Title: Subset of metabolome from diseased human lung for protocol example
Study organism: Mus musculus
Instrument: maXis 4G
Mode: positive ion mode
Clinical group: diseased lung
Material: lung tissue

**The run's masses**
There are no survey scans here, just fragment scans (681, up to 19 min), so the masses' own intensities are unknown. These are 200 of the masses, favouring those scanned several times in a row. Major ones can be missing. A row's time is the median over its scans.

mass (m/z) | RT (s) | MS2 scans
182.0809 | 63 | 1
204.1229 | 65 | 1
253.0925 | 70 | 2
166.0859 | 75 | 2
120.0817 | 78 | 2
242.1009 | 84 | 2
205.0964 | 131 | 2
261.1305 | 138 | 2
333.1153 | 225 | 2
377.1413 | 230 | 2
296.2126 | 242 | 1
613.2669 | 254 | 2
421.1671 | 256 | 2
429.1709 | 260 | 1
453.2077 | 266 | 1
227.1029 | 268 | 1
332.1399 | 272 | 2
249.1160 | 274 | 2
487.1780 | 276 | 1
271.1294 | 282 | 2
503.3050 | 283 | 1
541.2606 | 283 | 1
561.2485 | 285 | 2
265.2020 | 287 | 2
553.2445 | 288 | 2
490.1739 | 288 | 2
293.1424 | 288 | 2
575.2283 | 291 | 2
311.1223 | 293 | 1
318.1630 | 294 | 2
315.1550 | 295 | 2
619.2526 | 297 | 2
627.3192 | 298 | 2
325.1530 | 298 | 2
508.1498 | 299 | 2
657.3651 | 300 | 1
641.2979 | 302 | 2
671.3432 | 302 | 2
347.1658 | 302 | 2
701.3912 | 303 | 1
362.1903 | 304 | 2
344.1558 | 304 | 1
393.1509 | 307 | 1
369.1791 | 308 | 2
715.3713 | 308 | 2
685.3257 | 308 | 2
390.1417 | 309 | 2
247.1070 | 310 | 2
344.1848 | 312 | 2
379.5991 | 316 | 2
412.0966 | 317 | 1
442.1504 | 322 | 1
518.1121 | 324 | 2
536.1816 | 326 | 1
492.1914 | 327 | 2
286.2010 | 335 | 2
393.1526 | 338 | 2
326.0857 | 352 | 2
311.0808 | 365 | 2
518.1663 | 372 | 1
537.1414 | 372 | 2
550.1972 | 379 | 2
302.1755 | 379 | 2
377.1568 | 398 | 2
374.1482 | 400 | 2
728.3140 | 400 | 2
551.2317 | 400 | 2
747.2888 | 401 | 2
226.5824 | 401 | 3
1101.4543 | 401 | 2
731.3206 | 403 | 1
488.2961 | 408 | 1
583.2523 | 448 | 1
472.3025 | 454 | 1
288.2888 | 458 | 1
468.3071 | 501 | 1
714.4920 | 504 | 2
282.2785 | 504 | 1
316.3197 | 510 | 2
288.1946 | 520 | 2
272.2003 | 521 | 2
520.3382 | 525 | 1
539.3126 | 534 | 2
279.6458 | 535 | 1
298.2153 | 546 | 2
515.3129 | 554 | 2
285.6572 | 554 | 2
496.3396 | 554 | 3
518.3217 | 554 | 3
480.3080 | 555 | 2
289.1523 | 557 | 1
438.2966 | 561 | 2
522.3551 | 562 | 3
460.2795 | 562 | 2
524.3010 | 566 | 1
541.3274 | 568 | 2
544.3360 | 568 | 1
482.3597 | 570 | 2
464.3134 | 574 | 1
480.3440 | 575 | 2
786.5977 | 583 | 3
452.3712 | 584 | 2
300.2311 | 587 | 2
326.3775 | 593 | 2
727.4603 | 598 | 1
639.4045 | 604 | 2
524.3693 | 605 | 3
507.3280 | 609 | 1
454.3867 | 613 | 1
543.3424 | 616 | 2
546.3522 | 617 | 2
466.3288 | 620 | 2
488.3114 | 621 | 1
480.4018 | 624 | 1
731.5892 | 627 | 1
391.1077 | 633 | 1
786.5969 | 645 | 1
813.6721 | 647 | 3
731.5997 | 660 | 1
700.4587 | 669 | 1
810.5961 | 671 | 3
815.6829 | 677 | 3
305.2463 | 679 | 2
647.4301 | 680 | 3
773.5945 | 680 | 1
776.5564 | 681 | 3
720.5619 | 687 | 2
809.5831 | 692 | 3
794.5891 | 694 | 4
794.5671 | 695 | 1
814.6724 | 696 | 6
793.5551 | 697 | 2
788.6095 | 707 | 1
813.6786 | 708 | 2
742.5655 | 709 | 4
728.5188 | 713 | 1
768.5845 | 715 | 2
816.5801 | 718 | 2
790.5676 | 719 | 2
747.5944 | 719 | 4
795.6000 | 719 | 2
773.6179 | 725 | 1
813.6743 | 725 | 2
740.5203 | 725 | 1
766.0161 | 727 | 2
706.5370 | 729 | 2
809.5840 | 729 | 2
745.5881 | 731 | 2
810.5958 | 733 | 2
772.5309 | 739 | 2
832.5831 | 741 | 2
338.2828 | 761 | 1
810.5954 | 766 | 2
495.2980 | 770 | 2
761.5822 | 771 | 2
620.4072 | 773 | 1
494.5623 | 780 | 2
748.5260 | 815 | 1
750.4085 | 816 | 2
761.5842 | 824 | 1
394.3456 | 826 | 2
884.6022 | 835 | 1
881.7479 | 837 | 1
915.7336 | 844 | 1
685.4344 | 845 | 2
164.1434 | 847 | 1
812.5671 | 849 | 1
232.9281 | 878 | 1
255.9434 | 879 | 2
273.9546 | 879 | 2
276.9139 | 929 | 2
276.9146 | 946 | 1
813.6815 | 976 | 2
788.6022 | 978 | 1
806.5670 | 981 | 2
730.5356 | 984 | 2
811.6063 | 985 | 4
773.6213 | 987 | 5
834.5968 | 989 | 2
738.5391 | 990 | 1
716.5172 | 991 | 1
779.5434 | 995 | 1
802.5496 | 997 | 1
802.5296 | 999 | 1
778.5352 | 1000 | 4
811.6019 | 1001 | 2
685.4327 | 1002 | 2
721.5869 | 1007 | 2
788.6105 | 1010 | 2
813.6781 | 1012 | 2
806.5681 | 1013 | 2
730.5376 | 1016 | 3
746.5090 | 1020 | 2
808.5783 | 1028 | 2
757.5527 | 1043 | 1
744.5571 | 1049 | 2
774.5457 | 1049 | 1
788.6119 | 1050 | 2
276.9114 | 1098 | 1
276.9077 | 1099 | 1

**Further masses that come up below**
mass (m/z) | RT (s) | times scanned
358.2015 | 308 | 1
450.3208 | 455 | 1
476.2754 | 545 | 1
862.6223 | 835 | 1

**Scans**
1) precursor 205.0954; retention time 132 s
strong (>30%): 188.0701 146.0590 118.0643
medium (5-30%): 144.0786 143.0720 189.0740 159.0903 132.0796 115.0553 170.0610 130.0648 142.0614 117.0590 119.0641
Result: [M+H]+ of Tryptophan (C11H12N2O2); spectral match. NC(Cc1c[nH]c2ccccc12)C(=O)O. Belongs to Organoheterocyclic compounds > Indoles and derivatives.
Peak assignments:
- 188.0701 C11H10NO2+
- 170.0610 C11H8NO+
- 159.0903 C10H11N2+ tryptophan immonium
- 146.0590 C9H8NO+
- 132.0796 C9H10N+ from *Cc1c[nH]c2ccccc12
- 130.0648 C9H8N+ indolylmethyl (quinolinium)
- 118.0643 C8H8N+ from *c1c[nH]c2ccccc12
- 115.0553 C9H7+

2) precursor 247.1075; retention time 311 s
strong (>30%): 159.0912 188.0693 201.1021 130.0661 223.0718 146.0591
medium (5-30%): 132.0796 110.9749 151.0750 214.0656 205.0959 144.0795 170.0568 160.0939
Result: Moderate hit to N-Acetyltryptophan, CC(=O)NC(Cc1c[nH]c2ccccc12)C(=O)O; C13H14N2O3 as [M+H]+. The formula is firmer than the structure. Class: Organic acids and derivatives / Carboxylic acids and derivatives.
Peak assignments:
- 205.0959 C11H13N2O2+
- 201.1021 C12H13N2O+
- 188.0693 C11H10NO2+
- 159.0912 C10H11N2+
- 146.0591 C9H8NO+
- 144.0795 C10H10N+
- 132.0796 C9H10N+
- 130.0661 C9H8N+

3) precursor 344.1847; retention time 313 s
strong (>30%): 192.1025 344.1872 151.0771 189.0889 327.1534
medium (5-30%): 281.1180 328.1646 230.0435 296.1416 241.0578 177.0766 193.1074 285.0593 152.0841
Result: C20H25NO4, [M+H]+: Tetrahydropapaverine or an isomer (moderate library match). O(C)c1cc2c(cc1OC)C(Cc1ccc(OC)c(OC)c1)NCC2. Compound class: Isoquinolines and derivatives.
Peak assignments:
- 344.1872 precursor
- 281.1180 C18H17O3+
- 192.1025 C11H14NO2+
- 189.0889 C12H13O2+
- 151.0771 C9H11O2+

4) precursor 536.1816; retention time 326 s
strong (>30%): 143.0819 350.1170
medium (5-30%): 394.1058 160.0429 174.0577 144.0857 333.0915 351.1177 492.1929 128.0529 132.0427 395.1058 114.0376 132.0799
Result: [M+H]+ of C23H29N5O8S; probably CCN1CCN(C(=O)NC(C(=O)NC(C(=O)O)C2NC(C(=O)O)C(C)(C)S2)c2ccccc2)C(=O)C1=O or a near isomer. Likely class: Carboxylic acids and derivatives.
Peak assignments:
- 492.1929 C22H30N5O6S+
- 174.0577 C7H12NO2S+
- 160.0429 C6H10NO2S+
- 143.0819 C6H11N2O2+
- 132.0799 C9H10N+
- 128.0529 C6H10NS+
- 114.0376 C5H8NS+

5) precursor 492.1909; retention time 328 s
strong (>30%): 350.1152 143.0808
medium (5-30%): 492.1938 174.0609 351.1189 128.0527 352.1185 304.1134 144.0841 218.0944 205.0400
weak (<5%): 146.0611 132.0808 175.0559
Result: [M+H]+ of C22H29N5O6S, probably CCN1CCN(C(=O)NC(C(=O)NCC2NC(C(=O)O)C(C)(C)S2)c2ccccc2)C(=O)C1=O. Likely class: Carboxylic acids and derivatives.
Structure candidates for C22H29N5O6S [M+H]+, most likely first:
- CCN1CCN(C(=O)NC(C(=O)NCC2NC(C(=O)O)C(C)(C)S2)c2ccccc2)C(=O)C1=O (0.75)
- not listed (0.25)
Peak assignments:
- 492.1938 precursor
- 146.0611 C9H8NO+
- 143.0808 C6H11N2O2+ from *N1CCN(CC)C(=O)C1=O
- 132.0808 C9H10N+
- 128.0527 C6H10NS+

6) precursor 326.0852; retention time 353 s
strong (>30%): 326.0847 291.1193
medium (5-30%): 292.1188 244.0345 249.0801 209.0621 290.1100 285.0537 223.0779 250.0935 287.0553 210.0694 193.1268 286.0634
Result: Midazolam, Cc1ncc2n1-c1ccc(Cl)cc1C(c1ccccc1F)=NC2; C18H13ClFN3, [M+H]+. No standard was run. Likely class: Benzodiazepines.
Structure candidates for C18H13ClFN3 [M+H]+, most likely first:
- Midazolam, Cc1ncc2n1-c1ccc(Cl)cc1C(c1ccccc1F)=NC2 (0.92)
- not listed (0.08)
Peak assignments:
- 326.0847 precursor
- 290.1100 C18H13FN3+
- 249.0801 C16H10FN2+
- 244.0345 C14H8ClFN+
- 210.0694 C14H9FN+

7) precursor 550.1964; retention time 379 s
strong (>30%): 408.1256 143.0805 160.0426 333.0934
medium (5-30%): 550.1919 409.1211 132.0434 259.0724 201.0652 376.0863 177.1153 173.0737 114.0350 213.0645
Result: [M+H]+ of C24H31N5O8S; a weak lead is CCN1CCN(C(=O)NC(C(=O)NC(C(=O)OC)C2NC(C(=O)O)C(C)(C)S2)c2ccccc2)C(=O)C1=O or something close to it. Likely class: Carboxylic acids and derivatives.
Peak assignments:
- 550.1919 precursor
- 173.0737 C7H13N2OS+
- 160.0426 C6H10NO2S+
- 143.0805 C6H11N2O2+
- 132.0434 C8H6NO+

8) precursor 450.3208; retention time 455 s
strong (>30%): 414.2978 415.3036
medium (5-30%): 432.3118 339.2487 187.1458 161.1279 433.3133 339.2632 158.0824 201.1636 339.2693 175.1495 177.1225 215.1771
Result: [M+H]+ of C26H43NO5. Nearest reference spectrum Glycoursodeoxycholic acid, CC(CCC(=O)NCC(=O)O)C1CCC2C3C(O)CC4CC(O)CCC4(C)C3CCC12C; the fit is partial, so an isomer is as likely. Class: Steroids and steroid derivatives.
Peak assignments:
- 432.3118 C26H42NO4+
- 414.2978 C26H40NO3+
- 339.2693 C24H35O+
- 215.1771 C16H23+
- 201.1636 C15H21+
- 187.1458 C14H19+
- 175.1495 C13H19+
- 158.0824 C7H12NO3+

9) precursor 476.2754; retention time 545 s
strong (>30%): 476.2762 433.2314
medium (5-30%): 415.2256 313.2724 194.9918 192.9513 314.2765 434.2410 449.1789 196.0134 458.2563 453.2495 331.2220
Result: Likely the lipid LPE 16:0 (C21H44NO7P, [M+Na]+).
Peak assignments:
- 476.2762 precursor
- 433.2314 C19H39NaO7P+
- 415.2256 C19H37NaO6P+
- 313.2724 C19H37O3+

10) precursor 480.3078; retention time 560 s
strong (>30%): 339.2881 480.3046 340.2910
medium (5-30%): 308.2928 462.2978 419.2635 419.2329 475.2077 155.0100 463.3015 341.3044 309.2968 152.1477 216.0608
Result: Lipid: LPE 18:1 (C23H46NO7P, [M+H]+).
Peak assignments:
- 480.3046 precursor
- 462.2978 C23H45NO6P+
- 341.3044 C21H41O3+
- 339.2881 C21H39O3+
- 308.2928 C20H38NO+
- 216.0608 C5H15NO6P+
- 155.0100 C3H8O5P+

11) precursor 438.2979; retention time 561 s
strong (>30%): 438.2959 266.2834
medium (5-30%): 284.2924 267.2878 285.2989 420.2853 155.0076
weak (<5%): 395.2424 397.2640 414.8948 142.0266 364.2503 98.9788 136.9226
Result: A weak lead: LPE O-16:1, C21H44NO6P, [M+H]+. This ion alone may not settle the call.
Peak assignments:
- 438.2959 precursor
- 420.2853 C21H43NO5P+
- 284.2924 C18H38NO+
- 266.2834 C18H36N+
- 142.0266 C2H9NO4P+

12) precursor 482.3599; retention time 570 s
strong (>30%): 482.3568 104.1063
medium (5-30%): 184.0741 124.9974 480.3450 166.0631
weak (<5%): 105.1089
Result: Likely the lipid LPC O-16:0 (C24H52NO6P, [M+H]+).
Peak assignments:
- 482.3568 precursor
- 104.1063 C5H14NO+

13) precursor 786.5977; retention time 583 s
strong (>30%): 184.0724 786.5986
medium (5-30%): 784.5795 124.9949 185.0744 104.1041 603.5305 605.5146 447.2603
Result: [M+H]+ of PC 36:2, C44H84NO8P (rule-based lipid annotation).

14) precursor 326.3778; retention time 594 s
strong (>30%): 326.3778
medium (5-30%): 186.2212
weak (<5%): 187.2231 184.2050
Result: Didecyl-dimethylammonium, CCCCCCCCCC[N+](C)(C)CCCCCCCCCC or a close isomer (C22H48N, [M]+). Likely class: Organonitrogen compounds.
Peak assignments:
- 326.3778 precursor
- 186.2212 C12H28N+
- 184.2050 C12H26N+

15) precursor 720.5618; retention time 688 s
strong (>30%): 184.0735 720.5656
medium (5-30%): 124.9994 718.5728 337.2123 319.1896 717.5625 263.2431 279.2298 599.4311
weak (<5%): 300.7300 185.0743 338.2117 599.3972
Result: Lipid PC 31:0 (C39H78NO8P, [M+H]+); chains and positions are not fixed.
Peak assignments:
- 319.1896 C19H27O4+
- 279.2298 C18H31O2+
- 124.9994 C2H6O4P+

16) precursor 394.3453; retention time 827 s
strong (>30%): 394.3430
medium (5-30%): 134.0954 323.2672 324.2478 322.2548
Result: [M+H]+ of C28H43N, probably DODPA, CC(C)(C)CC(C)(C)c1ccc(Nc2ccc(C(C)(C)CC(C)(C)C)cc2)cc1. Likely class: Benzene and substituted derivatives.
Structure candidates for C28H43N [M+H]+, most likely first:
- DODPA, CC(C)(C)CC(C)(C)c1ccc(Nc2ccc(C(C)(C)CC(C)(C)C)cc2)cc1 (0.77)
- not listed (0.23)
Peak assignments:
- 394.3430 precursor
- 322.2548 C23H32N+ from *C(C)(C)c1ccc(Nc2ccc(C(C)(C)CC(C)(C)C)cc2)cc1
- 134.0954 C9H12N+

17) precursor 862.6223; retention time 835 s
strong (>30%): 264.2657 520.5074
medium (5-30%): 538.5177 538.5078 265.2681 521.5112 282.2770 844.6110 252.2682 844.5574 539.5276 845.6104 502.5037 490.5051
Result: C46H87NO13, [M+H]+: Hex2Cer 18:1;O2/16:0 or an isomer (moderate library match). Compound class: dihexosylceramide.
Peak assignments:
- 538.5177 C34H68NO3+
- 520.5074 C34H66NO2+
- 502.5037 C34H64NO+
- 282.2770 C18H36NO+
- 264.2657 C18H34N+
- 252.2682 C17H34N+

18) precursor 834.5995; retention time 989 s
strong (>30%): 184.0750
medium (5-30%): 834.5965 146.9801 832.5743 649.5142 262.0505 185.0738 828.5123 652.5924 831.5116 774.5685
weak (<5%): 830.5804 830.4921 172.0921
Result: Lipid PC 40:6 (C48H84NO8P, [M+H]+); chains and positions are not fixed.

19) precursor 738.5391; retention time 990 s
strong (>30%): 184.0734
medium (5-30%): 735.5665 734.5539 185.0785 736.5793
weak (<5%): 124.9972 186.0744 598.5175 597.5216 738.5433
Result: Lipid: PC O-34:5 (C42H76NO7P, [M+H]+).

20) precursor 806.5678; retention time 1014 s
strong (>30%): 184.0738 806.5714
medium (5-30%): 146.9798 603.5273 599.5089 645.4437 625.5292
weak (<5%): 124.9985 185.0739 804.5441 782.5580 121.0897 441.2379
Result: Likely the lipid PC 38:6 (C46H80NO8P, [M+H]+).
Peak assignments:
- 806.5714 precursor
- 645.4437 C35H66O8P+
- 124.9985 C2H6O4P+

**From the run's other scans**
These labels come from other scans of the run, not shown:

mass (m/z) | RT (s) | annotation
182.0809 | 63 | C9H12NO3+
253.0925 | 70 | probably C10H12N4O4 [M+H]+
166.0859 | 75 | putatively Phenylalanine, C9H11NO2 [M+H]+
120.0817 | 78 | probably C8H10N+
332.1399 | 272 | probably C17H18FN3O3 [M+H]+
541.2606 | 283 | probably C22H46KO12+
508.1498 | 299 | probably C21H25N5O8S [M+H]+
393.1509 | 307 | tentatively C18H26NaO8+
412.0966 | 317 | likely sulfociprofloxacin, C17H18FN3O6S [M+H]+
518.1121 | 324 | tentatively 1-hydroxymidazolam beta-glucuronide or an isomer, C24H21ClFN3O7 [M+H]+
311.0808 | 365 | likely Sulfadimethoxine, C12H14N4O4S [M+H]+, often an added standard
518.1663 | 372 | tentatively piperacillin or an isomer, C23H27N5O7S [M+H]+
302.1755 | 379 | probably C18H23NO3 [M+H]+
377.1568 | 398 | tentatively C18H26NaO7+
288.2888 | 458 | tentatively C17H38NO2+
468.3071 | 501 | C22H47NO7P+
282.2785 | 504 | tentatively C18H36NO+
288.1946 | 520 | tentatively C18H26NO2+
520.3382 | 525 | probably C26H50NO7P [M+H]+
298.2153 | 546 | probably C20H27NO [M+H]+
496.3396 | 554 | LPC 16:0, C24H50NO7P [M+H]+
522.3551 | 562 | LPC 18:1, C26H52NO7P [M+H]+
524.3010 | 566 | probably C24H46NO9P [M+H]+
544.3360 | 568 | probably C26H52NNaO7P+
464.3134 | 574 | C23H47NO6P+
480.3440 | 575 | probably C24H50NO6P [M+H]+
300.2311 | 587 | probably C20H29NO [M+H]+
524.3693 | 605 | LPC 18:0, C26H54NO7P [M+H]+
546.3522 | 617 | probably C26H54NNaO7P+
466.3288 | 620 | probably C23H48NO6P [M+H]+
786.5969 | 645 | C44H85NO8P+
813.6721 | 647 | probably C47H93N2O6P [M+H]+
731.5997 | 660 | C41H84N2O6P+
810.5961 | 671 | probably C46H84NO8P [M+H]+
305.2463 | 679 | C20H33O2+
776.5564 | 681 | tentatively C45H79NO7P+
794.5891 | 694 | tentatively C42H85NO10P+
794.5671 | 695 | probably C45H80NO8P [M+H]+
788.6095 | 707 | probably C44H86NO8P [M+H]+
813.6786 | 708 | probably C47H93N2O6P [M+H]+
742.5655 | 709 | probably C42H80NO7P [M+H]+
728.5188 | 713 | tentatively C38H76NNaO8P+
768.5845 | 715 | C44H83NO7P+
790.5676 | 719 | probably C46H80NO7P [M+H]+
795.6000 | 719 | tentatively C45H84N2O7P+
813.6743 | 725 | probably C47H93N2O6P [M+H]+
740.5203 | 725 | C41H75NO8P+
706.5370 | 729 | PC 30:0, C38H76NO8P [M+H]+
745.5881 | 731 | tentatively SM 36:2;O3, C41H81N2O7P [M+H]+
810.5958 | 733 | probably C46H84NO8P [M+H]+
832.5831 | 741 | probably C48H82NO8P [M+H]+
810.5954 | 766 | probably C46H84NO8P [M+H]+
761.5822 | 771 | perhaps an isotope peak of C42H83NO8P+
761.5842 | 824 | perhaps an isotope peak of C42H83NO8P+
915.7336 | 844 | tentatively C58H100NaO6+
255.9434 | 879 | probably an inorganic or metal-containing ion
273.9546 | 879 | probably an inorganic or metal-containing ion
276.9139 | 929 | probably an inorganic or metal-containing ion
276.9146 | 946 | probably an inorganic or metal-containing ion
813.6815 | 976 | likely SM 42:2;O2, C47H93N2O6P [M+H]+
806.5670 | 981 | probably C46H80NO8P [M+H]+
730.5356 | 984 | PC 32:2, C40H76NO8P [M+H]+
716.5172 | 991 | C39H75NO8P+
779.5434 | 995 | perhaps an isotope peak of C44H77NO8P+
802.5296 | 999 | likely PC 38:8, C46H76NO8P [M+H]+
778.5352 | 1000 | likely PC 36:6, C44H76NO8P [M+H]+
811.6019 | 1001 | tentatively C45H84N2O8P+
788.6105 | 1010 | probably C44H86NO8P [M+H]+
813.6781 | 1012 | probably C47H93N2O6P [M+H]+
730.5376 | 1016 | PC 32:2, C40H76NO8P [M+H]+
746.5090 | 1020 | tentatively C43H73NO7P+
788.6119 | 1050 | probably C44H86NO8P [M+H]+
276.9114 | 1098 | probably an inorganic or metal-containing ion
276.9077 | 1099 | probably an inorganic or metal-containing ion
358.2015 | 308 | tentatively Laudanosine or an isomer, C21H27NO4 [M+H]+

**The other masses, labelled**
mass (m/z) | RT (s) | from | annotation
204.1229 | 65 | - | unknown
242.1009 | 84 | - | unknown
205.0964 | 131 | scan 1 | putatively Tryptophan, C11H12N2O2 [M+H]+
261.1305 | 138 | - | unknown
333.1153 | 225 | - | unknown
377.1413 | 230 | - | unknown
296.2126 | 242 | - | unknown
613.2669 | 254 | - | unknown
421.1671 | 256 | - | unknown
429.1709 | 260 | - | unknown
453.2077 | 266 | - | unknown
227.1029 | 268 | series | likely an ethoxylated polymer, in a series 44.026 Da apart in neutral mass
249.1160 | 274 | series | likely an ethoxylated polymer, in a series 44.026 Da apart in neutral mass
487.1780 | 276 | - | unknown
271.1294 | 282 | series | likely an ethoxylated polymer, in a series 44.026 Da apart in neutral mass
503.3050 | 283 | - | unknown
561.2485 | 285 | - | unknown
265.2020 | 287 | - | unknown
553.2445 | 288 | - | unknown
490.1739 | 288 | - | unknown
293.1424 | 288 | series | likely an ethoxylated polymer, in a series 44.026 Da apart in neutral mass
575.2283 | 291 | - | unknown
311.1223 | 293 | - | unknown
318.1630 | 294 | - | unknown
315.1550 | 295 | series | likely an ethoxylated polymer, in a series 44.026 Da apart in neutral mass
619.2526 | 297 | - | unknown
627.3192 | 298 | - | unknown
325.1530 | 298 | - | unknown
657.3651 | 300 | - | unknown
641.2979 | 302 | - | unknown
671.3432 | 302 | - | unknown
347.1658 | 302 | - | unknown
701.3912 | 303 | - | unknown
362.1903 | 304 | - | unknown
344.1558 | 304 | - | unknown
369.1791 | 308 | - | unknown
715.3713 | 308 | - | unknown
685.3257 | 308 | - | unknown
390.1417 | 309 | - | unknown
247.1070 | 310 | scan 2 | tentatively N-Acetyltryptophan or an isomer, C13H14N2O3 [M+H]+
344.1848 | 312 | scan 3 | tentatively Tetrahydropapaverine or an isomer, C20H25NO4 [M+H]+
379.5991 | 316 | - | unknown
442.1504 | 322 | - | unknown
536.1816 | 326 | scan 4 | likely CCN1CCN(C(=O)NC(C(=O)NC(C(=O)O)C2NC(C(=O)O)C(C)(C)S2)c2ccccc2)C(=O)C1=O or an isomer, C23H29N5O8S [M+H]+
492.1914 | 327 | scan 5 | likely CCN1CCN(C(=O)NC(C(=O)NCC2NC(C(=O)O)C(C)(C)S2)c2ccccc2)C(=O)C1=O, C22H29N5O6S [M+H]+
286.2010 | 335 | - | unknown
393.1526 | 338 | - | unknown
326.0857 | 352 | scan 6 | Midazolam, C18H13ClFN3 [M+H]+
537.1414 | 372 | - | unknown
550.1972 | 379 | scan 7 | tentatively CCN1CCN(C(=O)NC(C(=O)NC(C(=O)OC)C2NC(C(=O)O)C(C)(C)S2)c2ccccc2)C(=O)C1=O or an isomer, C24H31N5O8S [M+H]+
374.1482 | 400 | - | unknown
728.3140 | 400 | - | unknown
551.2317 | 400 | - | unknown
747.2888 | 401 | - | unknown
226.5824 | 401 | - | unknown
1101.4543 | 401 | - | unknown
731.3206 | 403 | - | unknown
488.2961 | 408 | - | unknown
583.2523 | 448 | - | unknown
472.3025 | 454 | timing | probably [M+Na]+ of the molecule that gives 450.3208 (tentatively Glycoursodeoxycholic acid or an isomer)
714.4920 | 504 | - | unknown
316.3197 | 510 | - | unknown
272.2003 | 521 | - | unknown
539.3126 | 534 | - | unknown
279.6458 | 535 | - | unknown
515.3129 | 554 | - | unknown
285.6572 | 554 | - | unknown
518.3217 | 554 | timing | probably [M+Na]+ of the molecule that gives 496.3396 (LPC 16:0)
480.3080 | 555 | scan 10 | LPE 18:1, C23H46NO7P [M+H]+
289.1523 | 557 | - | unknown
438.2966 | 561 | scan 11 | tentatively LPE O-16:1, C21H44NO6P [M+H]+
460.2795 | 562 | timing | probably [M+Na]+ of the molecule that gives 438.2966 (tentatively LPE O-16:1)
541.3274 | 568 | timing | probably [M+NH4]+ of the molecule that gives 524.3010 (C24H46NO9P)
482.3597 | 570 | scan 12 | likely LPC O-16:0, C24H52NO6P [M+H]+
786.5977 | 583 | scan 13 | PC 36:2, C44H84NO8P [M+H]+
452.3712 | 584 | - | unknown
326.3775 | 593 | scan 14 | Didecyl-dimethylammonium or an isomer, C22H48N [M]+, usually a lab contaminant
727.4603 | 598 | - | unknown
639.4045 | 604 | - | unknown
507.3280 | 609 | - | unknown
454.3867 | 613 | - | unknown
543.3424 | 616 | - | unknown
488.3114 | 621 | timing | probably [M+Na]+ of the molecule that gives 466.3288 (C23H48NO6P)
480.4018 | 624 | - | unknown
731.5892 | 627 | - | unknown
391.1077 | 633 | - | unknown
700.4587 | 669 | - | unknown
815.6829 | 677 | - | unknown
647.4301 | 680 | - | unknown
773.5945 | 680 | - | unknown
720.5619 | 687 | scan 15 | PC 31:0, C39H78NO8P [M+H]+
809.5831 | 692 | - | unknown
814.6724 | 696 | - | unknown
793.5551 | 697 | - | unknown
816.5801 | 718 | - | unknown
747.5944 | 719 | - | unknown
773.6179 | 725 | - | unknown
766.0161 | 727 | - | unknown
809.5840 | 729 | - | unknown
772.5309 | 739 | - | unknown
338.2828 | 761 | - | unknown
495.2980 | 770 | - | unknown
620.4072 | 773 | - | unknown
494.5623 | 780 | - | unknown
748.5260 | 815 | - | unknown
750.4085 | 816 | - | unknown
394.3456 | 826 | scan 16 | likely DODPA, C28H43N [M+H]+, usually a lab contaminant
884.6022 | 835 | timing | probably [M+Na]+ of the molecule that gives 862.6223 (tentatively Hex2Cer 18:1;O2/16:0 or an isomer)
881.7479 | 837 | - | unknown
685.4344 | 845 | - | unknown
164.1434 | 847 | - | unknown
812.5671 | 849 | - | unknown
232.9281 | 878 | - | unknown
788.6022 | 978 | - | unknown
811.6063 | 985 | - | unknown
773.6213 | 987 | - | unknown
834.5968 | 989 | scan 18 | PC 40:6, C48H84NO8P [M+H]+
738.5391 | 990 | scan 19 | PC O-34:5, C42H76NO7P [M+H]+
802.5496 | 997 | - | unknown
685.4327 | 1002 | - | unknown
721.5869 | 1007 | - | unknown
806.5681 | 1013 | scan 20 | likely PC 38:6, C46H80NO8P [M+H]+
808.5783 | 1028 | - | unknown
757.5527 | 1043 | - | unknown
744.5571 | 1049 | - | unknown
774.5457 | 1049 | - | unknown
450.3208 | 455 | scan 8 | tentatively Glycoursodeoxycholic acid or an isomer, C26H43NO5 [M+H]+
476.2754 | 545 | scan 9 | likely LPE 16:0, C21H44NO7P [M+Na]+
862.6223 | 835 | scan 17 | tentatively Hex2Cer 18:1;O2/16:0 or an isomer, C46H87NO13 [M+H]+

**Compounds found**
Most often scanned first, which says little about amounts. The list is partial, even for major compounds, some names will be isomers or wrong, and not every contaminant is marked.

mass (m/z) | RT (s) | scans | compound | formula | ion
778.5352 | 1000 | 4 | likely PC 36:6 | C44H76NO8P | [M+H]+
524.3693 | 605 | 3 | LPC 18:0 | C26H54NO7P | [M+H]+
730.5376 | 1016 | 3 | PC 32:2 | C40H76NO8P | [M+H]+
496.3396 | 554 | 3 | LPC 16:0 | C24H50NO7P | [M+H]+
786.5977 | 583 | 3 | PC 36:2 | C44H84NO8P | [M+H]+
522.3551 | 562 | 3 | LPC 18:1 | C26H52NO7P | [M+H]+
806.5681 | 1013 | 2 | likely PC 38:6 | C46H80NO8P | [M+H]+
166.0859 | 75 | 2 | putatively Phenylalanine | C9H11NO2 | [M+H]+
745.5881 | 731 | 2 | tentatively SM 36:2;O3 | C41H81N2O7P | [M+H]+
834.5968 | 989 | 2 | PC 40:6 | C48H84NO8P | [M+H]+
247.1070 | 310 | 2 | tentatively N-Acetyltryptophan or an isomer | C13H14N2O3 | [M+H]+
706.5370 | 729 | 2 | PC 30:0 | C38H76NO8P | [M+H]+
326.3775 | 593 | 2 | Didecyl-dimethylammonium or an isomer, usually a lab contaminant | C22H48N | [M]+
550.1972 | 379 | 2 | tentatively CCN1CCN(C(=O)NC(C(=O)NC(C(=O)OC)C2NC(C(=O)O)C(C)(C)S2)c2ccccc2)C(=O)C1=O or an isomer | C24H31N5O8S | [M+H]+
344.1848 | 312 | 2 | tentatively Tetrahydropapaverine or an isomer | C20H25NO4 | [M+H]+
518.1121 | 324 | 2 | tentatively 1-hydroxymidazolam beta-glucuronide or an isomer | C24H21ClFN3O7 | [M+H]+
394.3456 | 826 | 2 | likely DODPA, usually a lab contaminant | C28H43N | [M+H]+
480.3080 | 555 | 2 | LPE 18:1 | C23H46NO7P | [M+H]+
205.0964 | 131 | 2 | putatively Tryptophan | C11H12N2O2 | [M+H]+
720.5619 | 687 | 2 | PC 31:0 | C39H78NO8P | [M+H]+
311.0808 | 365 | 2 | likely Sulfadimethoxine, often an added standard | C12H14N4O4S | [M+H]+
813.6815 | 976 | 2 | likely SM 42:2;O2 | C47H93N2O6P | [M+H]+
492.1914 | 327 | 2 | likely CCN1CCN(C(=O)NC(C(=O)NCC2NC(C(=O)O)C(C)(C)S2)c2ccccc2)C(=O)C1=O | C22H29N5O6S | [M+H]+
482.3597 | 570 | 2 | likely LPC O-16:0 | C24H52NO6P | [M+H]+
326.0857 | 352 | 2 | Midazolam | C18H13ClFN3 | [M+H]+
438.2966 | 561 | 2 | tentatively LPE O-16:1 | C21H44NO6P | [M+H]+
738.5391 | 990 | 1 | PC O-34:5 | C42H76NO7P | [M+H]+
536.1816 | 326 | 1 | likely CCN1CCN(C(=O)NC(C(=O)NC(C(=O)O)C2NC(C(=O)O)C(C)(C)S2)c2ccccc2)C(=O)C1=O or an isomer | C23H29N5O8S | [M+H]+
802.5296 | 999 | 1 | likely PC 38:8 | C46H76NO8P | [M+H]+
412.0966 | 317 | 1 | likely sulfociprofloxacin | C17H18FN3O6S | [M+H]+
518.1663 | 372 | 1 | tentatively piperacillin or an isomer | C23H27N5O7S | [M+H]+
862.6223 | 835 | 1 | tentatively Hex2Cer 18:1;O2/16:0 or an isomer | C46H87NO13 | [M+H]+
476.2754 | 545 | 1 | likely LPE 16:0 | C21H44NO7P | [M+Na]+
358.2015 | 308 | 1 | tentatively Laudanosine or an isomer | C21H27NO4 | [M+H]+
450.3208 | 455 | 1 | tentatively Glycoursodeoxycholic acid or an isomer | C26H43NO5 | [M+H]+